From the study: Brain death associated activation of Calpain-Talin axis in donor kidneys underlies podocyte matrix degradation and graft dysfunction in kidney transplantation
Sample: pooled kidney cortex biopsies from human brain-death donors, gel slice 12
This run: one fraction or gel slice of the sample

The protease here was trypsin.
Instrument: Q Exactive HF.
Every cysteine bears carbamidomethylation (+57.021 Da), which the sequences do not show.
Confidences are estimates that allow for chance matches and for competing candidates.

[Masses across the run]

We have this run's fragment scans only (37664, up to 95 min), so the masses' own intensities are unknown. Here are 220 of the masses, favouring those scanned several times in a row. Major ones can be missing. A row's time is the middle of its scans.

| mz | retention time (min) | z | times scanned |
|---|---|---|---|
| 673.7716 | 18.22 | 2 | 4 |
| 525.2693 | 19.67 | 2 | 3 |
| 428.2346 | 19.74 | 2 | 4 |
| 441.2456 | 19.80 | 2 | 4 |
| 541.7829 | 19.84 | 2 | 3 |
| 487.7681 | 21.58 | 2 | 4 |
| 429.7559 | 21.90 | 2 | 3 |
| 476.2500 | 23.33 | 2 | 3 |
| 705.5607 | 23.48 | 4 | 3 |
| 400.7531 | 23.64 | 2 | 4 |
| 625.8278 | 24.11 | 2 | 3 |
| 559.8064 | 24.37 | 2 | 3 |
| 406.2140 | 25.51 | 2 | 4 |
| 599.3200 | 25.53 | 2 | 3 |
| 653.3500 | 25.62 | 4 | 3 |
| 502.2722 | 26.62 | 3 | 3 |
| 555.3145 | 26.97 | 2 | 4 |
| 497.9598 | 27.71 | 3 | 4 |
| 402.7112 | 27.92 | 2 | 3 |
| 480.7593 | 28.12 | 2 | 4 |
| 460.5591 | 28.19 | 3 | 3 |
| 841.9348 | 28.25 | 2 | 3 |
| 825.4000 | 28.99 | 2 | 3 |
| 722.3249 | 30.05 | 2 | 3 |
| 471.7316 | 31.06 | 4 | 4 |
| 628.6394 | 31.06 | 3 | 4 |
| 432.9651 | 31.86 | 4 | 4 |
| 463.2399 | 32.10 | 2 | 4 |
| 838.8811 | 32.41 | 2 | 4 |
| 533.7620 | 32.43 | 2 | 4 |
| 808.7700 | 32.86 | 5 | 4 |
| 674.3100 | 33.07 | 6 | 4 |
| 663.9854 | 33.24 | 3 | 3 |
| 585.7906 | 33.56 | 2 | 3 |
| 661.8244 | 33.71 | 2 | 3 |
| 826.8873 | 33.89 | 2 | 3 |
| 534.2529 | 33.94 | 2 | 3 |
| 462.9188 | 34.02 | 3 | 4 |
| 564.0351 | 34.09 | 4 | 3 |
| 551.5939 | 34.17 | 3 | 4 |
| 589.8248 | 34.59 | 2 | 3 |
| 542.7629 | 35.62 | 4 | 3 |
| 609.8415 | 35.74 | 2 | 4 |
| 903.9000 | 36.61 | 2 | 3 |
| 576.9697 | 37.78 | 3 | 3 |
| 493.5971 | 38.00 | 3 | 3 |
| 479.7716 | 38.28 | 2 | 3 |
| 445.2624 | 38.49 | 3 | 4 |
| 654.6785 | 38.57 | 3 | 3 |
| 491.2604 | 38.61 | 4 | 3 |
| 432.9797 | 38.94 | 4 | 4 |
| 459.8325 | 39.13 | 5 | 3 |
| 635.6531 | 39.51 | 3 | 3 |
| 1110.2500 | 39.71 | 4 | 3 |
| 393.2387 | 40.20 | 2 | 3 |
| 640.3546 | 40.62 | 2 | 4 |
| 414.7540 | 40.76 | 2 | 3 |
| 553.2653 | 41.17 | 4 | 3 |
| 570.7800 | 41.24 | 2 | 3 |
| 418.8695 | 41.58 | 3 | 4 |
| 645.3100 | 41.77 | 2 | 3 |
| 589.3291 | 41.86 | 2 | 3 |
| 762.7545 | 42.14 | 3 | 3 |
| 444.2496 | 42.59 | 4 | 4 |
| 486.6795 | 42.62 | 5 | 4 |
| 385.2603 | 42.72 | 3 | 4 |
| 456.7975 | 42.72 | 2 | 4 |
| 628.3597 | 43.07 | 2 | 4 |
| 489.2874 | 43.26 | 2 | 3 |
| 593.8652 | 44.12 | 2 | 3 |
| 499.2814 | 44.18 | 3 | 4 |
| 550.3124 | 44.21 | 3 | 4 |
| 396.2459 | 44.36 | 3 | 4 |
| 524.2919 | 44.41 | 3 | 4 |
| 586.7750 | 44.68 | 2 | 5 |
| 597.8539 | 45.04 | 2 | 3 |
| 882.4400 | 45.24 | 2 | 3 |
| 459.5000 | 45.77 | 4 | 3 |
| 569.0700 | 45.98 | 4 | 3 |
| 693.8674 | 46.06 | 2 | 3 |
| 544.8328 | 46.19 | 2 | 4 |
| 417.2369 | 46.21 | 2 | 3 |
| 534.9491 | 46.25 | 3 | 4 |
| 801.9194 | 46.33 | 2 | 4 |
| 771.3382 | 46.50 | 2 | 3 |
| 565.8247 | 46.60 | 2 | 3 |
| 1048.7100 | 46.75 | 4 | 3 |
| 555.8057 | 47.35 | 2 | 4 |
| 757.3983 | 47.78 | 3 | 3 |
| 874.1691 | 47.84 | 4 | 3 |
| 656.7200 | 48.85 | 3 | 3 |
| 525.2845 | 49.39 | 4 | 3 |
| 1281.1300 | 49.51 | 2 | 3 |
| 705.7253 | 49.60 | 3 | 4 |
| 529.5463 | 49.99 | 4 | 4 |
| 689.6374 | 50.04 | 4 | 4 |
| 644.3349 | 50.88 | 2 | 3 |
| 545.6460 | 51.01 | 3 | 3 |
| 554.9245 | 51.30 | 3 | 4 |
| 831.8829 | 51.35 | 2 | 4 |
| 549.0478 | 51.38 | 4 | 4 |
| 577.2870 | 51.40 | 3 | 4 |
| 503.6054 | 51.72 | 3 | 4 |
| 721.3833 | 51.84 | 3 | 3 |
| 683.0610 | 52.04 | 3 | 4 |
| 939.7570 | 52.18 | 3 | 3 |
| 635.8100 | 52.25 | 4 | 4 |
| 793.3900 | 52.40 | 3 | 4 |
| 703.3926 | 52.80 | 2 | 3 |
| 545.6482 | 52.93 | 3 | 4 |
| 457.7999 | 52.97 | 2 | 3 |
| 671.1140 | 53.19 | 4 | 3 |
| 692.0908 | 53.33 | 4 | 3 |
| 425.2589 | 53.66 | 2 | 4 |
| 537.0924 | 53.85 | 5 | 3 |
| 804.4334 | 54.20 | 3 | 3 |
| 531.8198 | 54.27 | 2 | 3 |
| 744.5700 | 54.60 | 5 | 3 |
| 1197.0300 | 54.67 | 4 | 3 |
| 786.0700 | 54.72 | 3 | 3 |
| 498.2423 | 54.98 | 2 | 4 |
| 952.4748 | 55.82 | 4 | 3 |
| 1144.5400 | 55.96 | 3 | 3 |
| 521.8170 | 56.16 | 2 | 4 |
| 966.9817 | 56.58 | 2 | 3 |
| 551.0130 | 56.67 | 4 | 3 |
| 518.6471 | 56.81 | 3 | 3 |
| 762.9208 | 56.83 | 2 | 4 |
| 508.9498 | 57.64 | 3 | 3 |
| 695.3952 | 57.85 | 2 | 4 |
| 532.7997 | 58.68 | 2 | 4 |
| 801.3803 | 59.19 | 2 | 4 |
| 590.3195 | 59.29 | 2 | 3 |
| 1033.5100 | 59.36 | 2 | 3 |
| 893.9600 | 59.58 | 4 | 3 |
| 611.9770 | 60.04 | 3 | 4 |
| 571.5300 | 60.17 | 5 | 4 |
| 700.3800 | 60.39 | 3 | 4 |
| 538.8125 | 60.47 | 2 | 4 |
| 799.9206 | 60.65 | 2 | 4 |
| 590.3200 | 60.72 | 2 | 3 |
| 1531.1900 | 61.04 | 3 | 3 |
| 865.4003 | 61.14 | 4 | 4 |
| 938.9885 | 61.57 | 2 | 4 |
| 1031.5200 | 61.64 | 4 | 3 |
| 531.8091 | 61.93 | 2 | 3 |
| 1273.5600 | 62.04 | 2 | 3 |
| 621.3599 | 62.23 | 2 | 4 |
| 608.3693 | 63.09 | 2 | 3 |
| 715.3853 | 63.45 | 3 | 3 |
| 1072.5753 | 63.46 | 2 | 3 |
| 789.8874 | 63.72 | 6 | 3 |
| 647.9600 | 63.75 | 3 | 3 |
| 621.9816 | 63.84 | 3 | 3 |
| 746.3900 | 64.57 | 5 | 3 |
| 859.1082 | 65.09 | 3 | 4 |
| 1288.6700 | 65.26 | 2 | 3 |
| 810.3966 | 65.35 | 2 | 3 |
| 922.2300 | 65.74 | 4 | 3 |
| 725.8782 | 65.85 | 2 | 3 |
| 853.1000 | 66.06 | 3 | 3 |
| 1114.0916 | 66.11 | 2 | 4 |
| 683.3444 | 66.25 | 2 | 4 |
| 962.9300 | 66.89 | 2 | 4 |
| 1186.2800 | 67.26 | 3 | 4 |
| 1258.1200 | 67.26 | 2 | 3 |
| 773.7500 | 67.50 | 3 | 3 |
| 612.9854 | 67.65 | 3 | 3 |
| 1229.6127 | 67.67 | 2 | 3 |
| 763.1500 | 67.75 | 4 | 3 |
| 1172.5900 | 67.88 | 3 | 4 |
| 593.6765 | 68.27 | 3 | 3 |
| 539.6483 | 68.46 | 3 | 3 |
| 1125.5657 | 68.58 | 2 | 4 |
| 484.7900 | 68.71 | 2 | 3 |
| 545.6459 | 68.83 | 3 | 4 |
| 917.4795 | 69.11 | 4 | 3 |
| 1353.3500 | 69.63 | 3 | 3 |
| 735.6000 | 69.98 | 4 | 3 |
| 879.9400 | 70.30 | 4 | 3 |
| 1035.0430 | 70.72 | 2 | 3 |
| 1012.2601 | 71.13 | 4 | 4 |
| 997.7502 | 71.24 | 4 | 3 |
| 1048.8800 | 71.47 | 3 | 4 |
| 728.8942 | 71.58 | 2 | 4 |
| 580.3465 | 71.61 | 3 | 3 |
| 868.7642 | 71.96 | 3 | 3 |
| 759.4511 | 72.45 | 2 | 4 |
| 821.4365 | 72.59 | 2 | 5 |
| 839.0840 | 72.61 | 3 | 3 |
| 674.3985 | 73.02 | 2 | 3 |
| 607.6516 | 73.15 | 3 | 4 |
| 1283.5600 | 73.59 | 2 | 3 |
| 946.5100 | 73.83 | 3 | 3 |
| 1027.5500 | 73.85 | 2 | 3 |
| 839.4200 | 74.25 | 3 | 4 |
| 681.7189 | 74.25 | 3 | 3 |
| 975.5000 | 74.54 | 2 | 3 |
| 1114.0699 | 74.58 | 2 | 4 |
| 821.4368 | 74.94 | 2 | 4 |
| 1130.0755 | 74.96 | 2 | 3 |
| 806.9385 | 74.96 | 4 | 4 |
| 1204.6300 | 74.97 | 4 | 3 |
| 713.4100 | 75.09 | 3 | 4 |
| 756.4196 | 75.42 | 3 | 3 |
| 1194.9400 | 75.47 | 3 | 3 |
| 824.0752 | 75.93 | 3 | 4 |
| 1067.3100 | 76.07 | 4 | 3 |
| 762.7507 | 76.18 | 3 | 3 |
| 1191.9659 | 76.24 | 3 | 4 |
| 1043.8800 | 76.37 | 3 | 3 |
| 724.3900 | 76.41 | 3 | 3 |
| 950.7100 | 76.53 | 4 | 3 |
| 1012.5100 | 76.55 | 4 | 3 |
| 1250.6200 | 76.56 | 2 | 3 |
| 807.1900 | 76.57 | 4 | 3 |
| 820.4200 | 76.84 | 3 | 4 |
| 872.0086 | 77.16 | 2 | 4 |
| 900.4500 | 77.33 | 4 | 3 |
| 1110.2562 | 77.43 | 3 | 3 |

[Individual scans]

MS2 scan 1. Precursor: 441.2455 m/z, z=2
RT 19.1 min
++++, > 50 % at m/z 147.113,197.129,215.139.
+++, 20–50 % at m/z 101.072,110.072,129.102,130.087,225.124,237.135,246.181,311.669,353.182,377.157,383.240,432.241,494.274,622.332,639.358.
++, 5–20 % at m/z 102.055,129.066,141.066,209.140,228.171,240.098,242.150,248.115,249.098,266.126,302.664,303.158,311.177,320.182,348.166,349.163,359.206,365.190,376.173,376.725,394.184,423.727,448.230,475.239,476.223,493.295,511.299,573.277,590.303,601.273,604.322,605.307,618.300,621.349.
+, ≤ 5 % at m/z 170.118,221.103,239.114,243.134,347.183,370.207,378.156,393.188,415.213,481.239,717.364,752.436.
Ion assignments: {"147.113": "y1", "246.181": "y2", "383.240": "y3", "511.299": "y4", "639.358": "y5", "320.182": "y5(2+)", "752.436": "y6", "376.725": "y6(2+)", "243.134": "b2", "129.102": "y1-H2O", "130.087": "y1-NH3", "228.171": "y2-H2O", "494.274": "y4-NH3", "622.332": "y5-NH3", "311.669": "y5-NH3(2+)", "225.124": "b2-H2O", "353.182": "b3-H2O", "481.239": "b4-H2O", "618.300": "b5-H2O", "717.364": "b6-H2O", "102.055": "a1", "215.139": "a2", "432.241": "p-H2O(2+)", "209.140": "internal-HV-CO", "237.135": "internal-HV", "242.150": "internal-LQ", "266.126": "internal-QH", "370.207": "internal-LQQ", "394.184": "internal-QQH", "101.072": "imm Q", "110.072": "imm H"}
Ranking: {"ELQQHVK": "99%"}

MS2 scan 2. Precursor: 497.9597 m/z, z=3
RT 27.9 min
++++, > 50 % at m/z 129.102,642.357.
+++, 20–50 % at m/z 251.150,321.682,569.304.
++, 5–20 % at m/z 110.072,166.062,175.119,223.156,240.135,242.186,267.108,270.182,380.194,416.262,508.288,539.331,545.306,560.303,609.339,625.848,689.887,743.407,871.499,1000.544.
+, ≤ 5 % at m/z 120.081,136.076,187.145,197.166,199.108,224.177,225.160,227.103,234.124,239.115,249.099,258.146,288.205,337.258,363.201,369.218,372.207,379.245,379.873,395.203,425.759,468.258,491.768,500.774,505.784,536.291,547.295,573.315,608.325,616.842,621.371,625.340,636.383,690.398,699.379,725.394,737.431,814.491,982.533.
Ion assignments: {"175.119": "y1", "288.205": "y2", "416.262": "y3", "545.306": "y4", "642.357": "y5", "321.682": "y5(2+)", "743.407": "y6", "372.207": "y6(2+)", "871.499": "y7", "1000.544": "y8", "500.774": "y8(2+)", "569.304": "y9(2+)", "379.873": "y9(3+)", "625.848": "y10(2+)", "689.887": "y11(2+)", "242.186": "b2", "621.371": "b5", "425.759": "b7(2+)", "725.394": "y6-H2O", "363.201": "y6-H2O(2+)", "982.533": "y8-H2O", "491.768": "y8-H2O(2+)", "560.303": "y9-H2O(2+)", "616.842": "y10-H2O(2+)", "224.177": "b2-H2O", "225.160": "b2-NH3", "337.258": "b3-H2O", "199.108": "internal-TP", "223.156": "internal-LH-CO", "227.103": "internal-PE", "239.115": "internal-HE-CO", "240.135": "internal-EK-H2O", "249.099": "internal-HE-H2O", "251.150": "internal-LH", "258.146": "internal-EK", "267.108": "internal-HE", "379.245": "internal-KLH", "380.194": "internal-LHE", "395.203": "internal-HEK", "508.288": "internal-KLHE", "110.072": "imm H"}
Ranking: {"LKLHEKTPEQLR": "99%"}

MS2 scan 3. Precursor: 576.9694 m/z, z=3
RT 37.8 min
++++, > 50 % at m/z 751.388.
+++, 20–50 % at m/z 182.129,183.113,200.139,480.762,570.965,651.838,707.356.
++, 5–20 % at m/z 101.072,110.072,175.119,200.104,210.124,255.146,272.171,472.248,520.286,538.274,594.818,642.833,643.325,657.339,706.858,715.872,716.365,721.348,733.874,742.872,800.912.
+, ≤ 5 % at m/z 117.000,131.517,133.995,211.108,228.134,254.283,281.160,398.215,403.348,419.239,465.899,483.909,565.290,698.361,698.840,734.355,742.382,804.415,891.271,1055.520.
Ion assignments: {"175.119": "y1", "272.171": "y2", "419.239": "y3", "210.124": "y3(2+)", "520.286": "y4", "657.339": "y5", "804.415": "y6", "480.762": "y7(2+)", "538.274": "y8(2+)", "594.818": "y9(2+)", "651.838": "y10(2+)", "715.872": "y11(2+)", "751.388": "y12(2+)", "800.912": "y13(2+)", "228.134": "b2", "255.146": "y2-NH3", "472.248": "y7-NH3(2+)", "642.833": "y10-H2O(2+)", "643.325": "y10-NH3(2+)", "706.858": "y11-H2O(2+)", "707.356": "y11-NH3(2+)", "742.382": "y12-H2O(2+)", "742.872": "y12-NH3(2+)", "211.108": "b2-NH3", "281.160": "b3-H2O", "1055.520": "b9-NH3", "101.072": "a1", "200.139": "a2", "570.965": "p-H2O(3+)", "200.104": "internal-AQ", "110.072": "imm H"}
Ranking: {"QVAQNLDRFHTFPR": "99%"}

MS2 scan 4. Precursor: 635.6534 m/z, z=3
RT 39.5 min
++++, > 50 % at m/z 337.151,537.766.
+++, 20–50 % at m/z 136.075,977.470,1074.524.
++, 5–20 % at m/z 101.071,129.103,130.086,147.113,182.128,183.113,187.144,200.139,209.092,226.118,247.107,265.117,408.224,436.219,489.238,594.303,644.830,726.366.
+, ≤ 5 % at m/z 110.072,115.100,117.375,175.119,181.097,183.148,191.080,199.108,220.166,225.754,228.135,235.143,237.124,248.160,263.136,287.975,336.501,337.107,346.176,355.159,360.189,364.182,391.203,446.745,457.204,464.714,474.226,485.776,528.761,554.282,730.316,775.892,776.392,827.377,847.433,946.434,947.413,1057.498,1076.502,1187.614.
Ion assignments: {"147.113": "y1", "248.160": "y2", "977.470": "y8", "489.238": "y8(2+)", "1074.524": "y9", "537.766": "y9(2+)", "1187.614": "y10", "594.303": "y10(2+)", "644.830": "y11(2+)", "726.366": "y12(2+)", "775.892": "y13(2+)", "355.159": "b3", "129.103": "y1-H2O", "130.086": "y1-NH3", "181.097": "y3-H2O(2+)", "1057.498": "y9-NH3", "528.761": "y9-H2O(2+)", "209.092": "b2-H2O", "337.151": "b3-H2O", "436.219": "b4-H2O", "199.108": "a2", "200.139": "internal-QV-CO", "226.118": "internal-PQ", "228.135": "internal-QV", "235.143": "internal-VY-CO", "237.124": "internal-YT-CO", "247.107": "internal-YT-H2O", "263.136": "internal-VY", "265.117": "internal-YT", "730.316": "internal-PSREEM", "101.071": "imm Q", "136.075": "imm Y", "776.392": "y13(2+) iso1"}
Ranking: {"EPQVYTLPPSREEMTK": "99%"}

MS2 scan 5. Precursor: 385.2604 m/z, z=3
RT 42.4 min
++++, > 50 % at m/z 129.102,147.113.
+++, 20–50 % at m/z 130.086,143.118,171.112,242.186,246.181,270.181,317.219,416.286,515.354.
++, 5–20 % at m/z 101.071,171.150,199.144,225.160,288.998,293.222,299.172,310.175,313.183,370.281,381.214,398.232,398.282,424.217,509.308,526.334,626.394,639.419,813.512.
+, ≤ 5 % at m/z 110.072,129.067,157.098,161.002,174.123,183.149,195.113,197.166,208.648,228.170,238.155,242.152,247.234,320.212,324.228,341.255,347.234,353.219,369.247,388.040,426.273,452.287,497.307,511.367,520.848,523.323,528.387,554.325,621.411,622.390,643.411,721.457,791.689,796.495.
Ion assignments: {"147.113": "y1", "246.181": "y2", "317.219": "y3", "416.286": "y4", "208.648": "y4(2+)", "515.354": "y5", "643.411": "y6", "813.512": "y8", "520.848": "y10(2+)", "242.186": "b2", "341.255": "b3", "398.282": "b4", "511.367": "b5", "639.419": "b6", "320.212": "b6(2+)", "129.102": "y1-H2O", "130.086": "y1-NH3", "228.170": "y2-H2O", "626.394": "y6-NH3", "796.495": "y8-NH3", "225.160": "b2-NH3", "324.228": "b3-NH3", "621.411": "b6-H2O", "622.390": "b6-NH3", "721.457": "b7-NH3", "370.281": "a4", "143.118": "internal-GL-CO", "157.098": "internal-VG", "171.112": "internal-GL", "171.150": "internal-VV-CO", "199.144": "internal-VV", "242.152": "internal-LQ", "270.181": "internal-VGL", "299.172": "internal-GLQ", "369.247": "internal-VVAV", "101.071": "imm Q"}
Ranking: {"LKVGLQVVAVK": "99%"}

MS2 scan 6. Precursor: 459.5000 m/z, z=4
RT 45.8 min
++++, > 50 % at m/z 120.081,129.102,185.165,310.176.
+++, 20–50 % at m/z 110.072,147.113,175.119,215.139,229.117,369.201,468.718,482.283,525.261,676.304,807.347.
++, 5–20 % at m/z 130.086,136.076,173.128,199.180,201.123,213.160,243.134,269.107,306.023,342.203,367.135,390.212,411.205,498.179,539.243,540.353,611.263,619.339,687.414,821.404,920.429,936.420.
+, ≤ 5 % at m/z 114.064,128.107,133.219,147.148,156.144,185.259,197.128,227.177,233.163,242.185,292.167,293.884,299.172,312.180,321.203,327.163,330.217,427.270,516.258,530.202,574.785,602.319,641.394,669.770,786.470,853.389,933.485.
Ion assignments: {"175.119": "y1", "312.180": "y2", "369.201": "y3", "482.283": "y4", "619.339": "y5", "310.176": "y5(2+)", "821.404": "y7", "411.205": "y7(2+)", "936.420": "y8", "468.718": "y8(2+)", "525.261": "y9(2+)", "574.785": "y10(2+)", "242.185": "b2", "540.353": "b6", "687.414": "b7", "602.319": "y5-NH3", "516.258": "y9-H2O(2+)", "185.165": "internal-VI-CO", "201.123": "internal-ID-CO", "213.160": "internal-VI", "229.117": "internal-ID", "299.172": "internal-GLGA", "110.072": "imm H", "120.081": "imm F"}
Ranking: {"LKGLGAFVIDSDHLGHR": "90%"}

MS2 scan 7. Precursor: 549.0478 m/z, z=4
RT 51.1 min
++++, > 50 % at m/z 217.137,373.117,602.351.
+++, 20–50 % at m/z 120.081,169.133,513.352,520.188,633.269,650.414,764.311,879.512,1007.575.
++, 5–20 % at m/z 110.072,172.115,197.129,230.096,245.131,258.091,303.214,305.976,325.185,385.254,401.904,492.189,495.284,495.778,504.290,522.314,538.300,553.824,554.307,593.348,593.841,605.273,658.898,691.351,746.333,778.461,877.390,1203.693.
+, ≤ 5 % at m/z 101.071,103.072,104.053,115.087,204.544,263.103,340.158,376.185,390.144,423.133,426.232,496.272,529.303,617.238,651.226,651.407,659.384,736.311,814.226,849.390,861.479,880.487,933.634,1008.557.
Ion assignments: {"303.214": "y2", "513.352": "y4", "650.414": "y5", "778.461": "y6", "879.512": "y7", "1007.575": "y8", "504.290": "y8(2+)", "553.824": "y9(2+)", "1203.693": "y10", "602.351": "y10(2+)", "401.904": "y10(3+)", "658.898": "y11(2+)", "245.131": "b2", "617.238": "b5", "764.311": "b6", "877.390": "b7", "495.284": "y8-H2O(2+)", "495.778": "y8-NH3(2+)", "593.348": "y10-H2O(2+)", "593.841": "y10-NH3(2+)", "217.137": "a2", "736.311": "a6", "169.133": "internal-PV-CO", "197.129": "internal-PV", "230.096": "internal-PC-CO", "258.091": "internal-PC", "263.103": "internal-DF", "325.185": "internal-PVQ", "373.117": "internal-PCD", "376.185": "internal-DFL", "423.133": "internal-CDF", "426.232": "internal-PVQT", "520.188": "internal-PCDF", "633.269": "internal-PCDFL", "691.351": "internal-PVQTQH", "101.071": "imm Q", "104.053": "imm M", "110.072": "imm H", "120.081": "imm F"}
Ranking: {"MIPCDFLIPVQTQHPIRK": "99%"}

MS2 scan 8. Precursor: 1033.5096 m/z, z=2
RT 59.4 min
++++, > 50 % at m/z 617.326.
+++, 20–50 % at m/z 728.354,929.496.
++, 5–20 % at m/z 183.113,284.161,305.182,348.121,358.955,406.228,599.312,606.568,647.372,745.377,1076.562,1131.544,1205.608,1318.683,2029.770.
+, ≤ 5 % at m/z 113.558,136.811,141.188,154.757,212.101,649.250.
Ion assignments: {"305.182": "y3", "406.228": "y4", "617.326": "y6", "745.377": "y7", "929.496": "y9", "1076.562": "y10", "1205.608": "y11", "1318.683": "y12", "599.312": "y6-H2O", "728.354": "y7-NH3", "183.113": "b2-H2O", "284.161": "b3-H2O", "212.101": "internal-PN", "348.121": "internal-TMD"}
Ranking: {"VTTMDAELEFAIQPNTTGK": "90%"}

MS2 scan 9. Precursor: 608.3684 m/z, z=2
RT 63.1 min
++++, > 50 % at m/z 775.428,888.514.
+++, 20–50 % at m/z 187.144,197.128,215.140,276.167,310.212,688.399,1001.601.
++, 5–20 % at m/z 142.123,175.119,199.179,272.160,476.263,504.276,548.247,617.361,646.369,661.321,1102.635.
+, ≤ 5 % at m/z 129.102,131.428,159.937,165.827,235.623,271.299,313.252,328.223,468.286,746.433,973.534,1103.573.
Ion assignments: {"175.119": "y1", "276.167": "y2", "504.276": "y4", "617.361": "y5", "688.399": "y6", "775.428": "y7", "888.514": "y8", "1001.601": "y9", "1102.635": "y10", "215.140": "b2", "328.223": "b3", "197.128": "b2-H2O", "310.212": "b3-H2O", "187.144": "a2", "272.160": "internal-LSA"}
Ranking: {"ITLLSALVETR": "99%"}

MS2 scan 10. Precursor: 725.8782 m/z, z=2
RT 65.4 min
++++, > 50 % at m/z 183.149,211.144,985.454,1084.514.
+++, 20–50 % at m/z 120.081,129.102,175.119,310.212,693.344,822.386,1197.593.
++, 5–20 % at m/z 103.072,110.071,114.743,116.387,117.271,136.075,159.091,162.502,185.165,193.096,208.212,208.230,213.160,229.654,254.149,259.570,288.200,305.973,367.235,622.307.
Ion assignments: {"175.119": "y1", "622.307": "y4", "693.344": "y5", "822.386": "y6", "985.454": "y7", "1084.514": "y8", "1197.593": "y9", "254.149": "b3", "367.235": "b4", "129.102": "a2", "183.149": "internal-PL-CO", "185.165": "internal-LV-CO", "211.144": "internal-PL", "213.160": "internal-LV", "310.212": "internal-VPL", "120.081": "imm F", "136.075": "imm Y", "159.091": "imm W"}
Ranking: {"GVPLVYEAFNWR": "99%"}

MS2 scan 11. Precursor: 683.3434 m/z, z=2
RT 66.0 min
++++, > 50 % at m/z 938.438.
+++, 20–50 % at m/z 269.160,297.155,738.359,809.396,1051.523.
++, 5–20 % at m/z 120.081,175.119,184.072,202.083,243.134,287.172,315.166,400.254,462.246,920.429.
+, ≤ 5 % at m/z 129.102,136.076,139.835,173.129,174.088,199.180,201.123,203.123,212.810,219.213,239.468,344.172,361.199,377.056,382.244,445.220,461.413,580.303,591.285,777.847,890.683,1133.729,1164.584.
Ion assignments: {"175.119": "y1", "361.199": "y2", "462.246": "y3", "591.285": "y4", "738.359": "y5", "809.396": "y6", "938.438": "y7", "1051.523": "y8", "202.083": "b3", "315.166": "b4", "344.172": "y2-NH3", "445.220": "y3-NH3", "920.429": "y7-H2O", "184.072": "b3-H2O", "297.155": "b4-H2O", "174.088": "a3", "287.172": "a4", "173.129": "internal-SL-CO", "201.123": "internal-SL", "243.134": "internal-IE", "120.081": "imm F"}
Ranking: {"GGSLIEAFETWR": "99%"}

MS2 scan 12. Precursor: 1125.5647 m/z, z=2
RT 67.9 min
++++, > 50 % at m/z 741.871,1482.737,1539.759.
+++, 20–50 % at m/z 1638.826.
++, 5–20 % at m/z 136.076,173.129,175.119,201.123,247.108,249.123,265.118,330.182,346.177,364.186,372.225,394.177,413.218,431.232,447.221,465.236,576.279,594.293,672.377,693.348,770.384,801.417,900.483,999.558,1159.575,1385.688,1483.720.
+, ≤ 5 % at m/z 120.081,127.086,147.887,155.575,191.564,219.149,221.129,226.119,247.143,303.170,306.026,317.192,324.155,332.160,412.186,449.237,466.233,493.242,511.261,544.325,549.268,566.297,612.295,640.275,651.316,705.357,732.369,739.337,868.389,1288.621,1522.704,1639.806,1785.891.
Ion assignments: {"175.119": "y1", "317.192": "y3", "431.232": "y4", "544.325": "y5", "672.377": "y7", "801.417": "y8", "900.483": "y9", "999.558": "y10", "1159.575": "y11", "1288.621": "y12", "1385.688": "y13", "693.348": "y13(2+)", "1482.737": "y14", "741.871": "y14(2+)", "1539.759": "y15", "770.384": "y15(2+)", "1638.826": "y16", "1785.891": "y17", "201.123": "b2", "364.186": "b3", "465.236": "b4", "612.295": "b5", "346.177": "b3-H2O", "447.221": "b4-H2O", "594.293": "b5-H2O", "173.129": "a2", "219.149": "internal-FV-CO", "221.129": "internal-TF-CO", "247.108": "internal-YT-H2O", "247.143": "internal-FV", "249.123": "internal-TF", "265.118": "internal-YT", "324.155": "internal-PPE", "394.177": "internal-YTF-H2O", "412.186": "internal-YTF", "120.081": "imm F", "136.076": "imm Y"}
Ranking: {"TVYTFVGPPECVVEGALNAAR": "99%"}

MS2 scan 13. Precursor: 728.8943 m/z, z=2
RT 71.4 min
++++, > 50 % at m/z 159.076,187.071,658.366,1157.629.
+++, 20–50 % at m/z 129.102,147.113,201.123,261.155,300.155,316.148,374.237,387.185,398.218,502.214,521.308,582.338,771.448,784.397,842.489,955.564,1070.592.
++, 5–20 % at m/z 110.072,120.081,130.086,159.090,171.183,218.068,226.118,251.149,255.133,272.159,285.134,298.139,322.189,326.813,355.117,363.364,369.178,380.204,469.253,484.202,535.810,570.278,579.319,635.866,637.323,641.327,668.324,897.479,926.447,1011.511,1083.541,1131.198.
Ion assignments: {"147.113": "y1", "261.155": "y2", "374.237": "y3", "521.308": "y4", "658.366": "y5", "771.448": "y6", "842.489": "y7", "955.564": "y8", "1070.592": "y9", "535.810": "y9(2+)", "1157.629": "y10", "579.319": "y10(2+)", "635.866": "y11(2+)", "187.071": "b2", "300.155": "b3", "387.185": "b4", "502.214": "b5", "1083.541": "b10", "129.102": "y1-H2O", "130.086": "y1-NH3", "369.178": "b4-H2O", "484.202": "b5-H2O", "668.324": "b7-H2O", "159.076": "a2", "272.159": "a3", "201.123": "internal-LS", "251.149": "internal-LH", "285.134": "internal-HF", "298.139": "internal-LSD-H2O", "316.148": "internal-LSD", "322.189": "internal-ALH", "398.218": "internal-LHF", "469.253": "internal-ALHF", "110.072": "imm H", "120.081": "imm F"}
Ranking: {"DALSDLALHFLNK": "99%"}

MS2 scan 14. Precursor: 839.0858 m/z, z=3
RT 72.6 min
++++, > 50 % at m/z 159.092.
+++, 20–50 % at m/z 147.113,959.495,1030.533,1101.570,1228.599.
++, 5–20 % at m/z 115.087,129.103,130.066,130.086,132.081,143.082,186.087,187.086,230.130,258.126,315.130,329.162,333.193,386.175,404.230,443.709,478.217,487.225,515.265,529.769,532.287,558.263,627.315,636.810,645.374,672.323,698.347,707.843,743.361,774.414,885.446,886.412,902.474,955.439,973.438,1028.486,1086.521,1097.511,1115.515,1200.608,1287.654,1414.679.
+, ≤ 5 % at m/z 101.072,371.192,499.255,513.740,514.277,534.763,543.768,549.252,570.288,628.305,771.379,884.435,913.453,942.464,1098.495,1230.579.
Ion assignments: {"147.113": "y1", "333.193": "y2", "404.230": "y3", "532.287": "y4", "645.374": "y5", "774.414": "y6", "902.474": "y7", "959.495": "y8", "1030.533": "y9", "1101.570": "y10", "1287.654": "y11", "143.082": "b2", "913.453": "b9", "1028.486": "b10", "1115.515": "b11", "558.263": "b11(2+)", "1228.599": "b12", "1414.679": "b13", "707.843": "b13(2+)", "743.361": "b14(2+)", "129.103": "y1-H2O", "130.086": "y1-NH3", "514.277": "y4-H2O", "515.265": "y4-NH3", "885.446": "y7-NH3", "942.464": "y8-NH3", "1097.511": "b11-H2O", "1098.495": "b11-NH3", "549.252": "b11-H2O(2+)", "115.087": "a2", "1200.608": "a12", "186.087": "internal-GQ", "230.130": "internal-WA-CO", "258.126": "internal-WA", "315.130": "internal-GQE", "329.162": "internal-WAA", "371.192": "internal-QEL", "499.255": "internal-QELQ", "101.072": "imm Q", "159.092": "imm W"}
Ranking: {"AAPGDRTMLDSLWAAGQELQAWK": "99%"}

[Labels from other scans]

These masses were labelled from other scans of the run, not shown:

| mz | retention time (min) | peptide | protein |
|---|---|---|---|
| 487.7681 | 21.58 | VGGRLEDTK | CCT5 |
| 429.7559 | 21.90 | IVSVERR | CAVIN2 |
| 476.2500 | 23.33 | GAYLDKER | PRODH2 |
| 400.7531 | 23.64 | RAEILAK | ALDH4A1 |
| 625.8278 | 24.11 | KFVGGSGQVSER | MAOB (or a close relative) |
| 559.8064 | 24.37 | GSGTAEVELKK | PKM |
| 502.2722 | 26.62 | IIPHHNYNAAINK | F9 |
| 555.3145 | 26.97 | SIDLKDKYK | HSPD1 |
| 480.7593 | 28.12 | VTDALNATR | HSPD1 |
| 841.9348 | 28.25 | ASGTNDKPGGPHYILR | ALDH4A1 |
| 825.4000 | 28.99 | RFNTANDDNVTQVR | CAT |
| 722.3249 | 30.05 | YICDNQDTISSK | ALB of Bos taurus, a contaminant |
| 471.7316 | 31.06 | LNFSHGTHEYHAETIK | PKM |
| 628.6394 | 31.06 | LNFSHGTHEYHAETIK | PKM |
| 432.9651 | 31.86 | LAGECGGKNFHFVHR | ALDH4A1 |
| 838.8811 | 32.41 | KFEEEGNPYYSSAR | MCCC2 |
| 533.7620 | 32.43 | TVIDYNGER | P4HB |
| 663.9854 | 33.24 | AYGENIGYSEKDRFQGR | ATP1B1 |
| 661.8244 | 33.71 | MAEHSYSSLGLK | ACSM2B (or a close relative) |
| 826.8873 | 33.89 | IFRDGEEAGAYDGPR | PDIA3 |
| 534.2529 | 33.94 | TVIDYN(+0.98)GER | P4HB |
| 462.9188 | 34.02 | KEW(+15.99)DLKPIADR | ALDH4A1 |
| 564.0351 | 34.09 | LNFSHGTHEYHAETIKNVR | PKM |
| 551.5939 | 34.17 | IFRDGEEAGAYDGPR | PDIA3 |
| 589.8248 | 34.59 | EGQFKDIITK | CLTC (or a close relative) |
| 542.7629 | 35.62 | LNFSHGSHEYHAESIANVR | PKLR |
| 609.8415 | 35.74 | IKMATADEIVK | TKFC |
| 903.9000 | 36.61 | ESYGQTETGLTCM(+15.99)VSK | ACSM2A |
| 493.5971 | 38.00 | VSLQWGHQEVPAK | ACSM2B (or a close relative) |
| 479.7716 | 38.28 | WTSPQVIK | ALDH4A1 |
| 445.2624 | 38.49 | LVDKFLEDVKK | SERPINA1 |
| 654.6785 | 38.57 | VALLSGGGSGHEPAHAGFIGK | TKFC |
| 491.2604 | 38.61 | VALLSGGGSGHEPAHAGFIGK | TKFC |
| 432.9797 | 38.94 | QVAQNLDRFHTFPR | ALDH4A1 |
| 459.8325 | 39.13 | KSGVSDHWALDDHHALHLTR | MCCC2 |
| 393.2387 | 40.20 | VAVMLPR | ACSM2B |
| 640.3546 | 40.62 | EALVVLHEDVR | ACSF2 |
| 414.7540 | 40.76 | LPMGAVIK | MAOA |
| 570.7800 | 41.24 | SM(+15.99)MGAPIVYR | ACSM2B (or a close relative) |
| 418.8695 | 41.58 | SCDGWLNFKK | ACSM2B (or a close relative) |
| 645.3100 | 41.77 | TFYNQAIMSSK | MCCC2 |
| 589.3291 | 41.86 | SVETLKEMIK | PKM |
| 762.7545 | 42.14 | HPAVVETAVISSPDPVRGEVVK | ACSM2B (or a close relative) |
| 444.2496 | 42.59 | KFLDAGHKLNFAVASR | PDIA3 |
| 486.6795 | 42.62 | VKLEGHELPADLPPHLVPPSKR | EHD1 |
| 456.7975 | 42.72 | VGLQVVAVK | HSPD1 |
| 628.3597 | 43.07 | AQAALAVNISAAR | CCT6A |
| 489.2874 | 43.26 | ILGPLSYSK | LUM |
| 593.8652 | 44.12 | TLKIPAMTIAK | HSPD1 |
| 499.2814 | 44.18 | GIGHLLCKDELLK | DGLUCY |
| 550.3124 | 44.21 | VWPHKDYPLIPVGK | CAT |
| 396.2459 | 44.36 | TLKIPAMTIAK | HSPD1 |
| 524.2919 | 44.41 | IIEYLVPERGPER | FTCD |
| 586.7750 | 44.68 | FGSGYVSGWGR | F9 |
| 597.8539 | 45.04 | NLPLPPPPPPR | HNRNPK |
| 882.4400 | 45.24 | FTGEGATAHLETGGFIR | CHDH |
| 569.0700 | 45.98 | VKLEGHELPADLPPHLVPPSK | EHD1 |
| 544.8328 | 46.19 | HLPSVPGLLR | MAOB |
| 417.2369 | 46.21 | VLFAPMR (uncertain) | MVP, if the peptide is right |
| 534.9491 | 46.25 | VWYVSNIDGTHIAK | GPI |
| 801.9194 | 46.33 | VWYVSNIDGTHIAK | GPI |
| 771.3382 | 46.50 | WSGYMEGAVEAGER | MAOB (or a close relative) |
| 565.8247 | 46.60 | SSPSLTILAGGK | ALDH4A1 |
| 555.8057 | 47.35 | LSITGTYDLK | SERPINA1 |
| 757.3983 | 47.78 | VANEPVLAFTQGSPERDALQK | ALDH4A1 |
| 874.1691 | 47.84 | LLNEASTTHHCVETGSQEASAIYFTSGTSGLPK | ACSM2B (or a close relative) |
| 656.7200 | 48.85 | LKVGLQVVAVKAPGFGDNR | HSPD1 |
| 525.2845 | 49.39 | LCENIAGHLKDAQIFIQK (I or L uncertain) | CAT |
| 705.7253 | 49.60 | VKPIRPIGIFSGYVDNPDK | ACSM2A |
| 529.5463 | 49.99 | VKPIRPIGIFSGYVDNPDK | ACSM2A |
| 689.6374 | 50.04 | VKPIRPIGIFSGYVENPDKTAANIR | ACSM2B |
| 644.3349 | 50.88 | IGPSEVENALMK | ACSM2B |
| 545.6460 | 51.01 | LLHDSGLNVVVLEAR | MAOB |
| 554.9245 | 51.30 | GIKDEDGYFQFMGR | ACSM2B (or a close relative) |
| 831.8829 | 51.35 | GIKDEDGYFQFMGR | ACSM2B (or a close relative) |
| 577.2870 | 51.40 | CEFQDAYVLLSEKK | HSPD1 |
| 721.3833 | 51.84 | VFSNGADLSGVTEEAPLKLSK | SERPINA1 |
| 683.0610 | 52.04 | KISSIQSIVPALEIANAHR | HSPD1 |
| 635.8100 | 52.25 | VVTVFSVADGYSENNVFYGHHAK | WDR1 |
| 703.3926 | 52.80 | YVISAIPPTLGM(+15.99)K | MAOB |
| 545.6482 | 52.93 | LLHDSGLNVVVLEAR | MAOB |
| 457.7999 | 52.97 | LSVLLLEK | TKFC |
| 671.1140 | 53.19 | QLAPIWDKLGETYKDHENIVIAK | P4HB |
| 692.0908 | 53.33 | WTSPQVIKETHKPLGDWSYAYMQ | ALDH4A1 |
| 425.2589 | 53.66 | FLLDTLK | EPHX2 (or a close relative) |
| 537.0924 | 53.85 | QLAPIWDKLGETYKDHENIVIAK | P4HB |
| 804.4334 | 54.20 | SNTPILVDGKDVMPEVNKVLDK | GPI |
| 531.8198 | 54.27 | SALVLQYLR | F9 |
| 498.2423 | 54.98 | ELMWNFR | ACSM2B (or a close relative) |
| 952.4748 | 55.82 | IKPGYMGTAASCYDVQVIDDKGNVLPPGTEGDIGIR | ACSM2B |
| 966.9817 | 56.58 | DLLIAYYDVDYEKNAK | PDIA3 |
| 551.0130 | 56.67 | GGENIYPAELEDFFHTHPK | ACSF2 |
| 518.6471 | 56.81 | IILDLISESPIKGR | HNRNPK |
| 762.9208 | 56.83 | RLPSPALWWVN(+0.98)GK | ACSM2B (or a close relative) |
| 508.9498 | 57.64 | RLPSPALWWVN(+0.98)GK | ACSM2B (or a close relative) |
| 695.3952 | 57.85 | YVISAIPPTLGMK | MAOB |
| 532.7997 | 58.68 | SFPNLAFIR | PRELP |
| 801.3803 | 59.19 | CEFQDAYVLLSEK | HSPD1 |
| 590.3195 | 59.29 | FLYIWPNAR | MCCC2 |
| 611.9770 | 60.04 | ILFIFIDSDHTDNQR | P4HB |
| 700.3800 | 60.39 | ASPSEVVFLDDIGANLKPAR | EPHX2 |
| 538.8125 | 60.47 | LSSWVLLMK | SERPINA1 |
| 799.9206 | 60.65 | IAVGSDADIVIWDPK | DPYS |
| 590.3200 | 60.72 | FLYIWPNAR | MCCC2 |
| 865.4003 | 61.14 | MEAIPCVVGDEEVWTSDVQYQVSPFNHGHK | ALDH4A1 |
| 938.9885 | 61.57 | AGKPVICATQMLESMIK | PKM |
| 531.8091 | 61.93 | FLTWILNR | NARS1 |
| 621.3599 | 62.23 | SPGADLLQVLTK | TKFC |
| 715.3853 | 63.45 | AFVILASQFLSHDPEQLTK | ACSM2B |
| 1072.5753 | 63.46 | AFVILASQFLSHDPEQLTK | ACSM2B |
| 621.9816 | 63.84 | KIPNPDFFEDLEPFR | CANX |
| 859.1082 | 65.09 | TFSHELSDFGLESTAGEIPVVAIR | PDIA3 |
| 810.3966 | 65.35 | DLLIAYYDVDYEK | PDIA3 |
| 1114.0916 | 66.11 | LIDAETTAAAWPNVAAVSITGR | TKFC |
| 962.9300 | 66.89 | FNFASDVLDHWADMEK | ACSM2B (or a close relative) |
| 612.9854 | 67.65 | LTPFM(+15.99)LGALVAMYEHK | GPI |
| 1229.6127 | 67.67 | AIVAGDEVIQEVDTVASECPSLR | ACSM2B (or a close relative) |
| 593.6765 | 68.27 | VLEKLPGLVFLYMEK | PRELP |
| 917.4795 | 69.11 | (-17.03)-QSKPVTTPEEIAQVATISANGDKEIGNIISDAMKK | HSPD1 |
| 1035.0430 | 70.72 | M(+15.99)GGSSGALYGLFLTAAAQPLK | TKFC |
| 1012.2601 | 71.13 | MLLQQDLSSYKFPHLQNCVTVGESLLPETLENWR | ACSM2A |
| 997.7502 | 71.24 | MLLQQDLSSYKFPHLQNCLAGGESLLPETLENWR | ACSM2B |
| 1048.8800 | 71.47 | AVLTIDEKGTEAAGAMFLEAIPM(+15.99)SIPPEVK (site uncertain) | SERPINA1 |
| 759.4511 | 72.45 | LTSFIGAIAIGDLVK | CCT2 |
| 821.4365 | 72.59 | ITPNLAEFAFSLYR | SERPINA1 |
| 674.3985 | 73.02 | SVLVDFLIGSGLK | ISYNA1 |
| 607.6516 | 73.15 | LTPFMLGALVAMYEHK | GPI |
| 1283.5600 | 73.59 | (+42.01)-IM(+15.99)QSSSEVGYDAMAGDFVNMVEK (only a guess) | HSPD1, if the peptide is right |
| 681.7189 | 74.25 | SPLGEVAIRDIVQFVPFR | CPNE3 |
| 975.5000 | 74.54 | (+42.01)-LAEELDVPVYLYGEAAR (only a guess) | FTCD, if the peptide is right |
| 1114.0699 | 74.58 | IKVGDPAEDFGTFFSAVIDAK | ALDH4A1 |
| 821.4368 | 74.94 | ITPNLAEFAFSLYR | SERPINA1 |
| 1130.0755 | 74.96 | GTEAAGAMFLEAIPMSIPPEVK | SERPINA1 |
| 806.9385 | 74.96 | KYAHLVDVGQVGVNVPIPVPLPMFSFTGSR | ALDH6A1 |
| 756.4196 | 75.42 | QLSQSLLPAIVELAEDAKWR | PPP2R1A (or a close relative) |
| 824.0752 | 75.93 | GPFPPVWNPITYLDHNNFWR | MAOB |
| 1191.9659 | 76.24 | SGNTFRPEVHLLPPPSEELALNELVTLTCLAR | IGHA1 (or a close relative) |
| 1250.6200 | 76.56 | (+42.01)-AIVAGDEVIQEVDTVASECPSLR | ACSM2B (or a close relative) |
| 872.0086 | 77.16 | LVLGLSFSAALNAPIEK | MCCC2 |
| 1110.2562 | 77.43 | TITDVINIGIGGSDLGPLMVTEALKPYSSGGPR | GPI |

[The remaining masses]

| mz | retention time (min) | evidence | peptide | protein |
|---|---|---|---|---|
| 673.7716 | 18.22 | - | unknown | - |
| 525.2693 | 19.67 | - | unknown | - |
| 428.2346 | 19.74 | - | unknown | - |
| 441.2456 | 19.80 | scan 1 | ELQQHVK | ACSM2B (or a close relative) |
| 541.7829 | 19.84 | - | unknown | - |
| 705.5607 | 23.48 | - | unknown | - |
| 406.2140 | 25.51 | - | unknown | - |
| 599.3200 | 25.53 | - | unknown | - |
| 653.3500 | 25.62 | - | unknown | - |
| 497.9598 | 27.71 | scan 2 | LKLHEKTPEQLR | ACSF2 |
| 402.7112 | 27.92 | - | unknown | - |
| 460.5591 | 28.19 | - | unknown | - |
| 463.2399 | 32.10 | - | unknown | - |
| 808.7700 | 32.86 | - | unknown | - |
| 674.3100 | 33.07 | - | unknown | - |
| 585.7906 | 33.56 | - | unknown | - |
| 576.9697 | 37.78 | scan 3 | QVAQNLDRFHTFPR | ALDH4A1 |
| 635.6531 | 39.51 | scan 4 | EPQVYTLPPSREEMTK | IGHG3 (or a close relative) |
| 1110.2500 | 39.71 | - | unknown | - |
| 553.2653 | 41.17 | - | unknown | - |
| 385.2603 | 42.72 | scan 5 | LKVGLQVVAVK | HSPD1 |
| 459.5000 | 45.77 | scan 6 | LKGLGAFVIDSDHLGHR | COASY |
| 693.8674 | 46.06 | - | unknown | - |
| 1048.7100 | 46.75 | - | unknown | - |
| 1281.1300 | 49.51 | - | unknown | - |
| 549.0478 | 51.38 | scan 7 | MIPCDFLIPVQTQHPIRK | GPI |
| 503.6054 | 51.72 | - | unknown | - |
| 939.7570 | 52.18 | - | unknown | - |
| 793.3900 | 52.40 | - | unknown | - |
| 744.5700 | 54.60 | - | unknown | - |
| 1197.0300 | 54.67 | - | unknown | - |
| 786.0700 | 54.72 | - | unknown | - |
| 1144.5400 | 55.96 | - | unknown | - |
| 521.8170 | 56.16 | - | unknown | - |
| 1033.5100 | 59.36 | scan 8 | VTTMDAELEFAIQPNTTGK | MSN (or a close relative) |
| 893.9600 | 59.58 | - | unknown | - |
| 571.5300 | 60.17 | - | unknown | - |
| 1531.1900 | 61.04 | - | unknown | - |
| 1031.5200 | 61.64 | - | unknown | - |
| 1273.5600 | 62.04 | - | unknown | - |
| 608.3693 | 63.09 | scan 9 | ITLLSALVETR | SERPINA3 |
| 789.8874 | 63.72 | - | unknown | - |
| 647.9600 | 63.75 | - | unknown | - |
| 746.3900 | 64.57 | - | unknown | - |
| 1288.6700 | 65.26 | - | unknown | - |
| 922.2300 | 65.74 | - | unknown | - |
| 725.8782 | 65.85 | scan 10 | GVPLVYEAFNWR | PCK2 |
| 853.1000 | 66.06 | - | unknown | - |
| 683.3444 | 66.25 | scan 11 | GGSLIEAFETWR | DPYS |
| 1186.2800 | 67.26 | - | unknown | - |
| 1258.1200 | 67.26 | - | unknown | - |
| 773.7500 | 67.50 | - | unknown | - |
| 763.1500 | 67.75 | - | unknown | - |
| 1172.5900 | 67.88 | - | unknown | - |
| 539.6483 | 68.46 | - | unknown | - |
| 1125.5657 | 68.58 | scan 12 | TVYTFVGPPECVVEGALNAAR | FTCD |
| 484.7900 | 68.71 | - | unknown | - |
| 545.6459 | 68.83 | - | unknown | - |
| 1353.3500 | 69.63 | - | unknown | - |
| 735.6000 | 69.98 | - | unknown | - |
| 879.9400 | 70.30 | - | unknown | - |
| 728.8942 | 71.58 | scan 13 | DALSDLALHFLNK | CCT4 |
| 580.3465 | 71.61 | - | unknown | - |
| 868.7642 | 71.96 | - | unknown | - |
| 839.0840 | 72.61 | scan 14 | AAPGDRTMLDSLWAAGQELQAWK | TKFC |
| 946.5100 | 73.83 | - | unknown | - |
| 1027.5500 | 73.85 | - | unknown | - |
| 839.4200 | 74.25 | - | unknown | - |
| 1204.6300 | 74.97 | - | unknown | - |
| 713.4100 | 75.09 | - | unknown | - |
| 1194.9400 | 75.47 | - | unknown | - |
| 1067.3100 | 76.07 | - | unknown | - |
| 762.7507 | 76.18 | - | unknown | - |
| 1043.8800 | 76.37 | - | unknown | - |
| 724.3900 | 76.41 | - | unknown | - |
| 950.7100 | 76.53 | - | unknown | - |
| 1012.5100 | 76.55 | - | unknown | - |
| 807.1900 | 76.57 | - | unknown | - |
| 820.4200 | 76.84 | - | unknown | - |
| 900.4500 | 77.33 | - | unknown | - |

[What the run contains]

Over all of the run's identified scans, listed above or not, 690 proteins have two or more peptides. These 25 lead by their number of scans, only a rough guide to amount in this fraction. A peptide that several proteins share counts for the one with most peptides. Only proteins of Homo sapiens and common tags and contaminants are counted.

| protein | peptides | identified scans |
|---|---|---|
| 60 kDa heat shock protein, mitochondrial (HSPD1, P10809) | 76 | 508 |
| Acyl-coenzyme A synthetase ACSM2B, mitochondrial (ACSM2B, Q68CK6) | 55 | 262 |
| Pyruvate kinase PKM (PKM, P14618) | 59 | 207 |
| Delta-1-pyrroline-5-carboxylate dehydrogenase, mitochondrial (ALDH4A1, P30038) | 37 | 164 |
| Amine oxidase [flavin-containing] B (MAOB, P27338) | 45 | 139 |
| Glucose-6-phosphate isomerase (GPI, P06744) | 44 | 138 |
| Alpha-1-antitrypsin (SERPINA1, P01009) | 39 | 136 |
| Triokinase/FMN cyclase (TKFC, Q3LXA3) | 47 | 135 |
| Methylcrotonoyl-CoA carboxylase beta chain, mitochondrial (MCCC2, Q9HCC0) | 45 | 117 |
| Catalase (CAT, P04040) | 50 | 116 |
| Protein disulfide-isomerase (P4HB, P07237) | 47 | 109 |
| Protein disulfide-isomerase A3 (PDIA3, P30101) | 47 | 107 |
| Medium-chain acyl-CoA ligase ACSF2, mitochondrial (ACSF2, Q96CM8) | 39 | 92 |
| Albumin (ALB, P02768) | 44 | 77 |
| T-complex protein 1 subunit epsilon (CCT5, P48643) | 42 | 77 |
| Phosphoglucomutase-1 (PGM1, P36871) | 44 | 76 |
| Non-POU domain-containing octamer-binding protein (NONO, Q15233) | 44 | 74 |
| T-complex protein 1 subunit beta (CCT2, P78371) | 44 | 69 |
| Formimidoyltransferase-cyclodeaminase (FTCD, O95954) | 38 | 69 |
| WD repeat-containing protein 1 (WDR1, O75083) | 38 | 68 |
| Dihydropyrimidinase (DPYS, Q14117) | 33 | 68 |
| T-complex protein 1 subunit theta (CCT8, P50990) | 43 | 67 |
| Propionyl-CoA carboxylase beta chain, mitochondrial (PCCB, P05166) | 38 | 67 |
| EH domain-containing protein 1 (EHD1, Q9H4M9) | 43 | 65 |
| T-complex protein 1 subunit delta (CCT4, P50991) | 39 | 64 |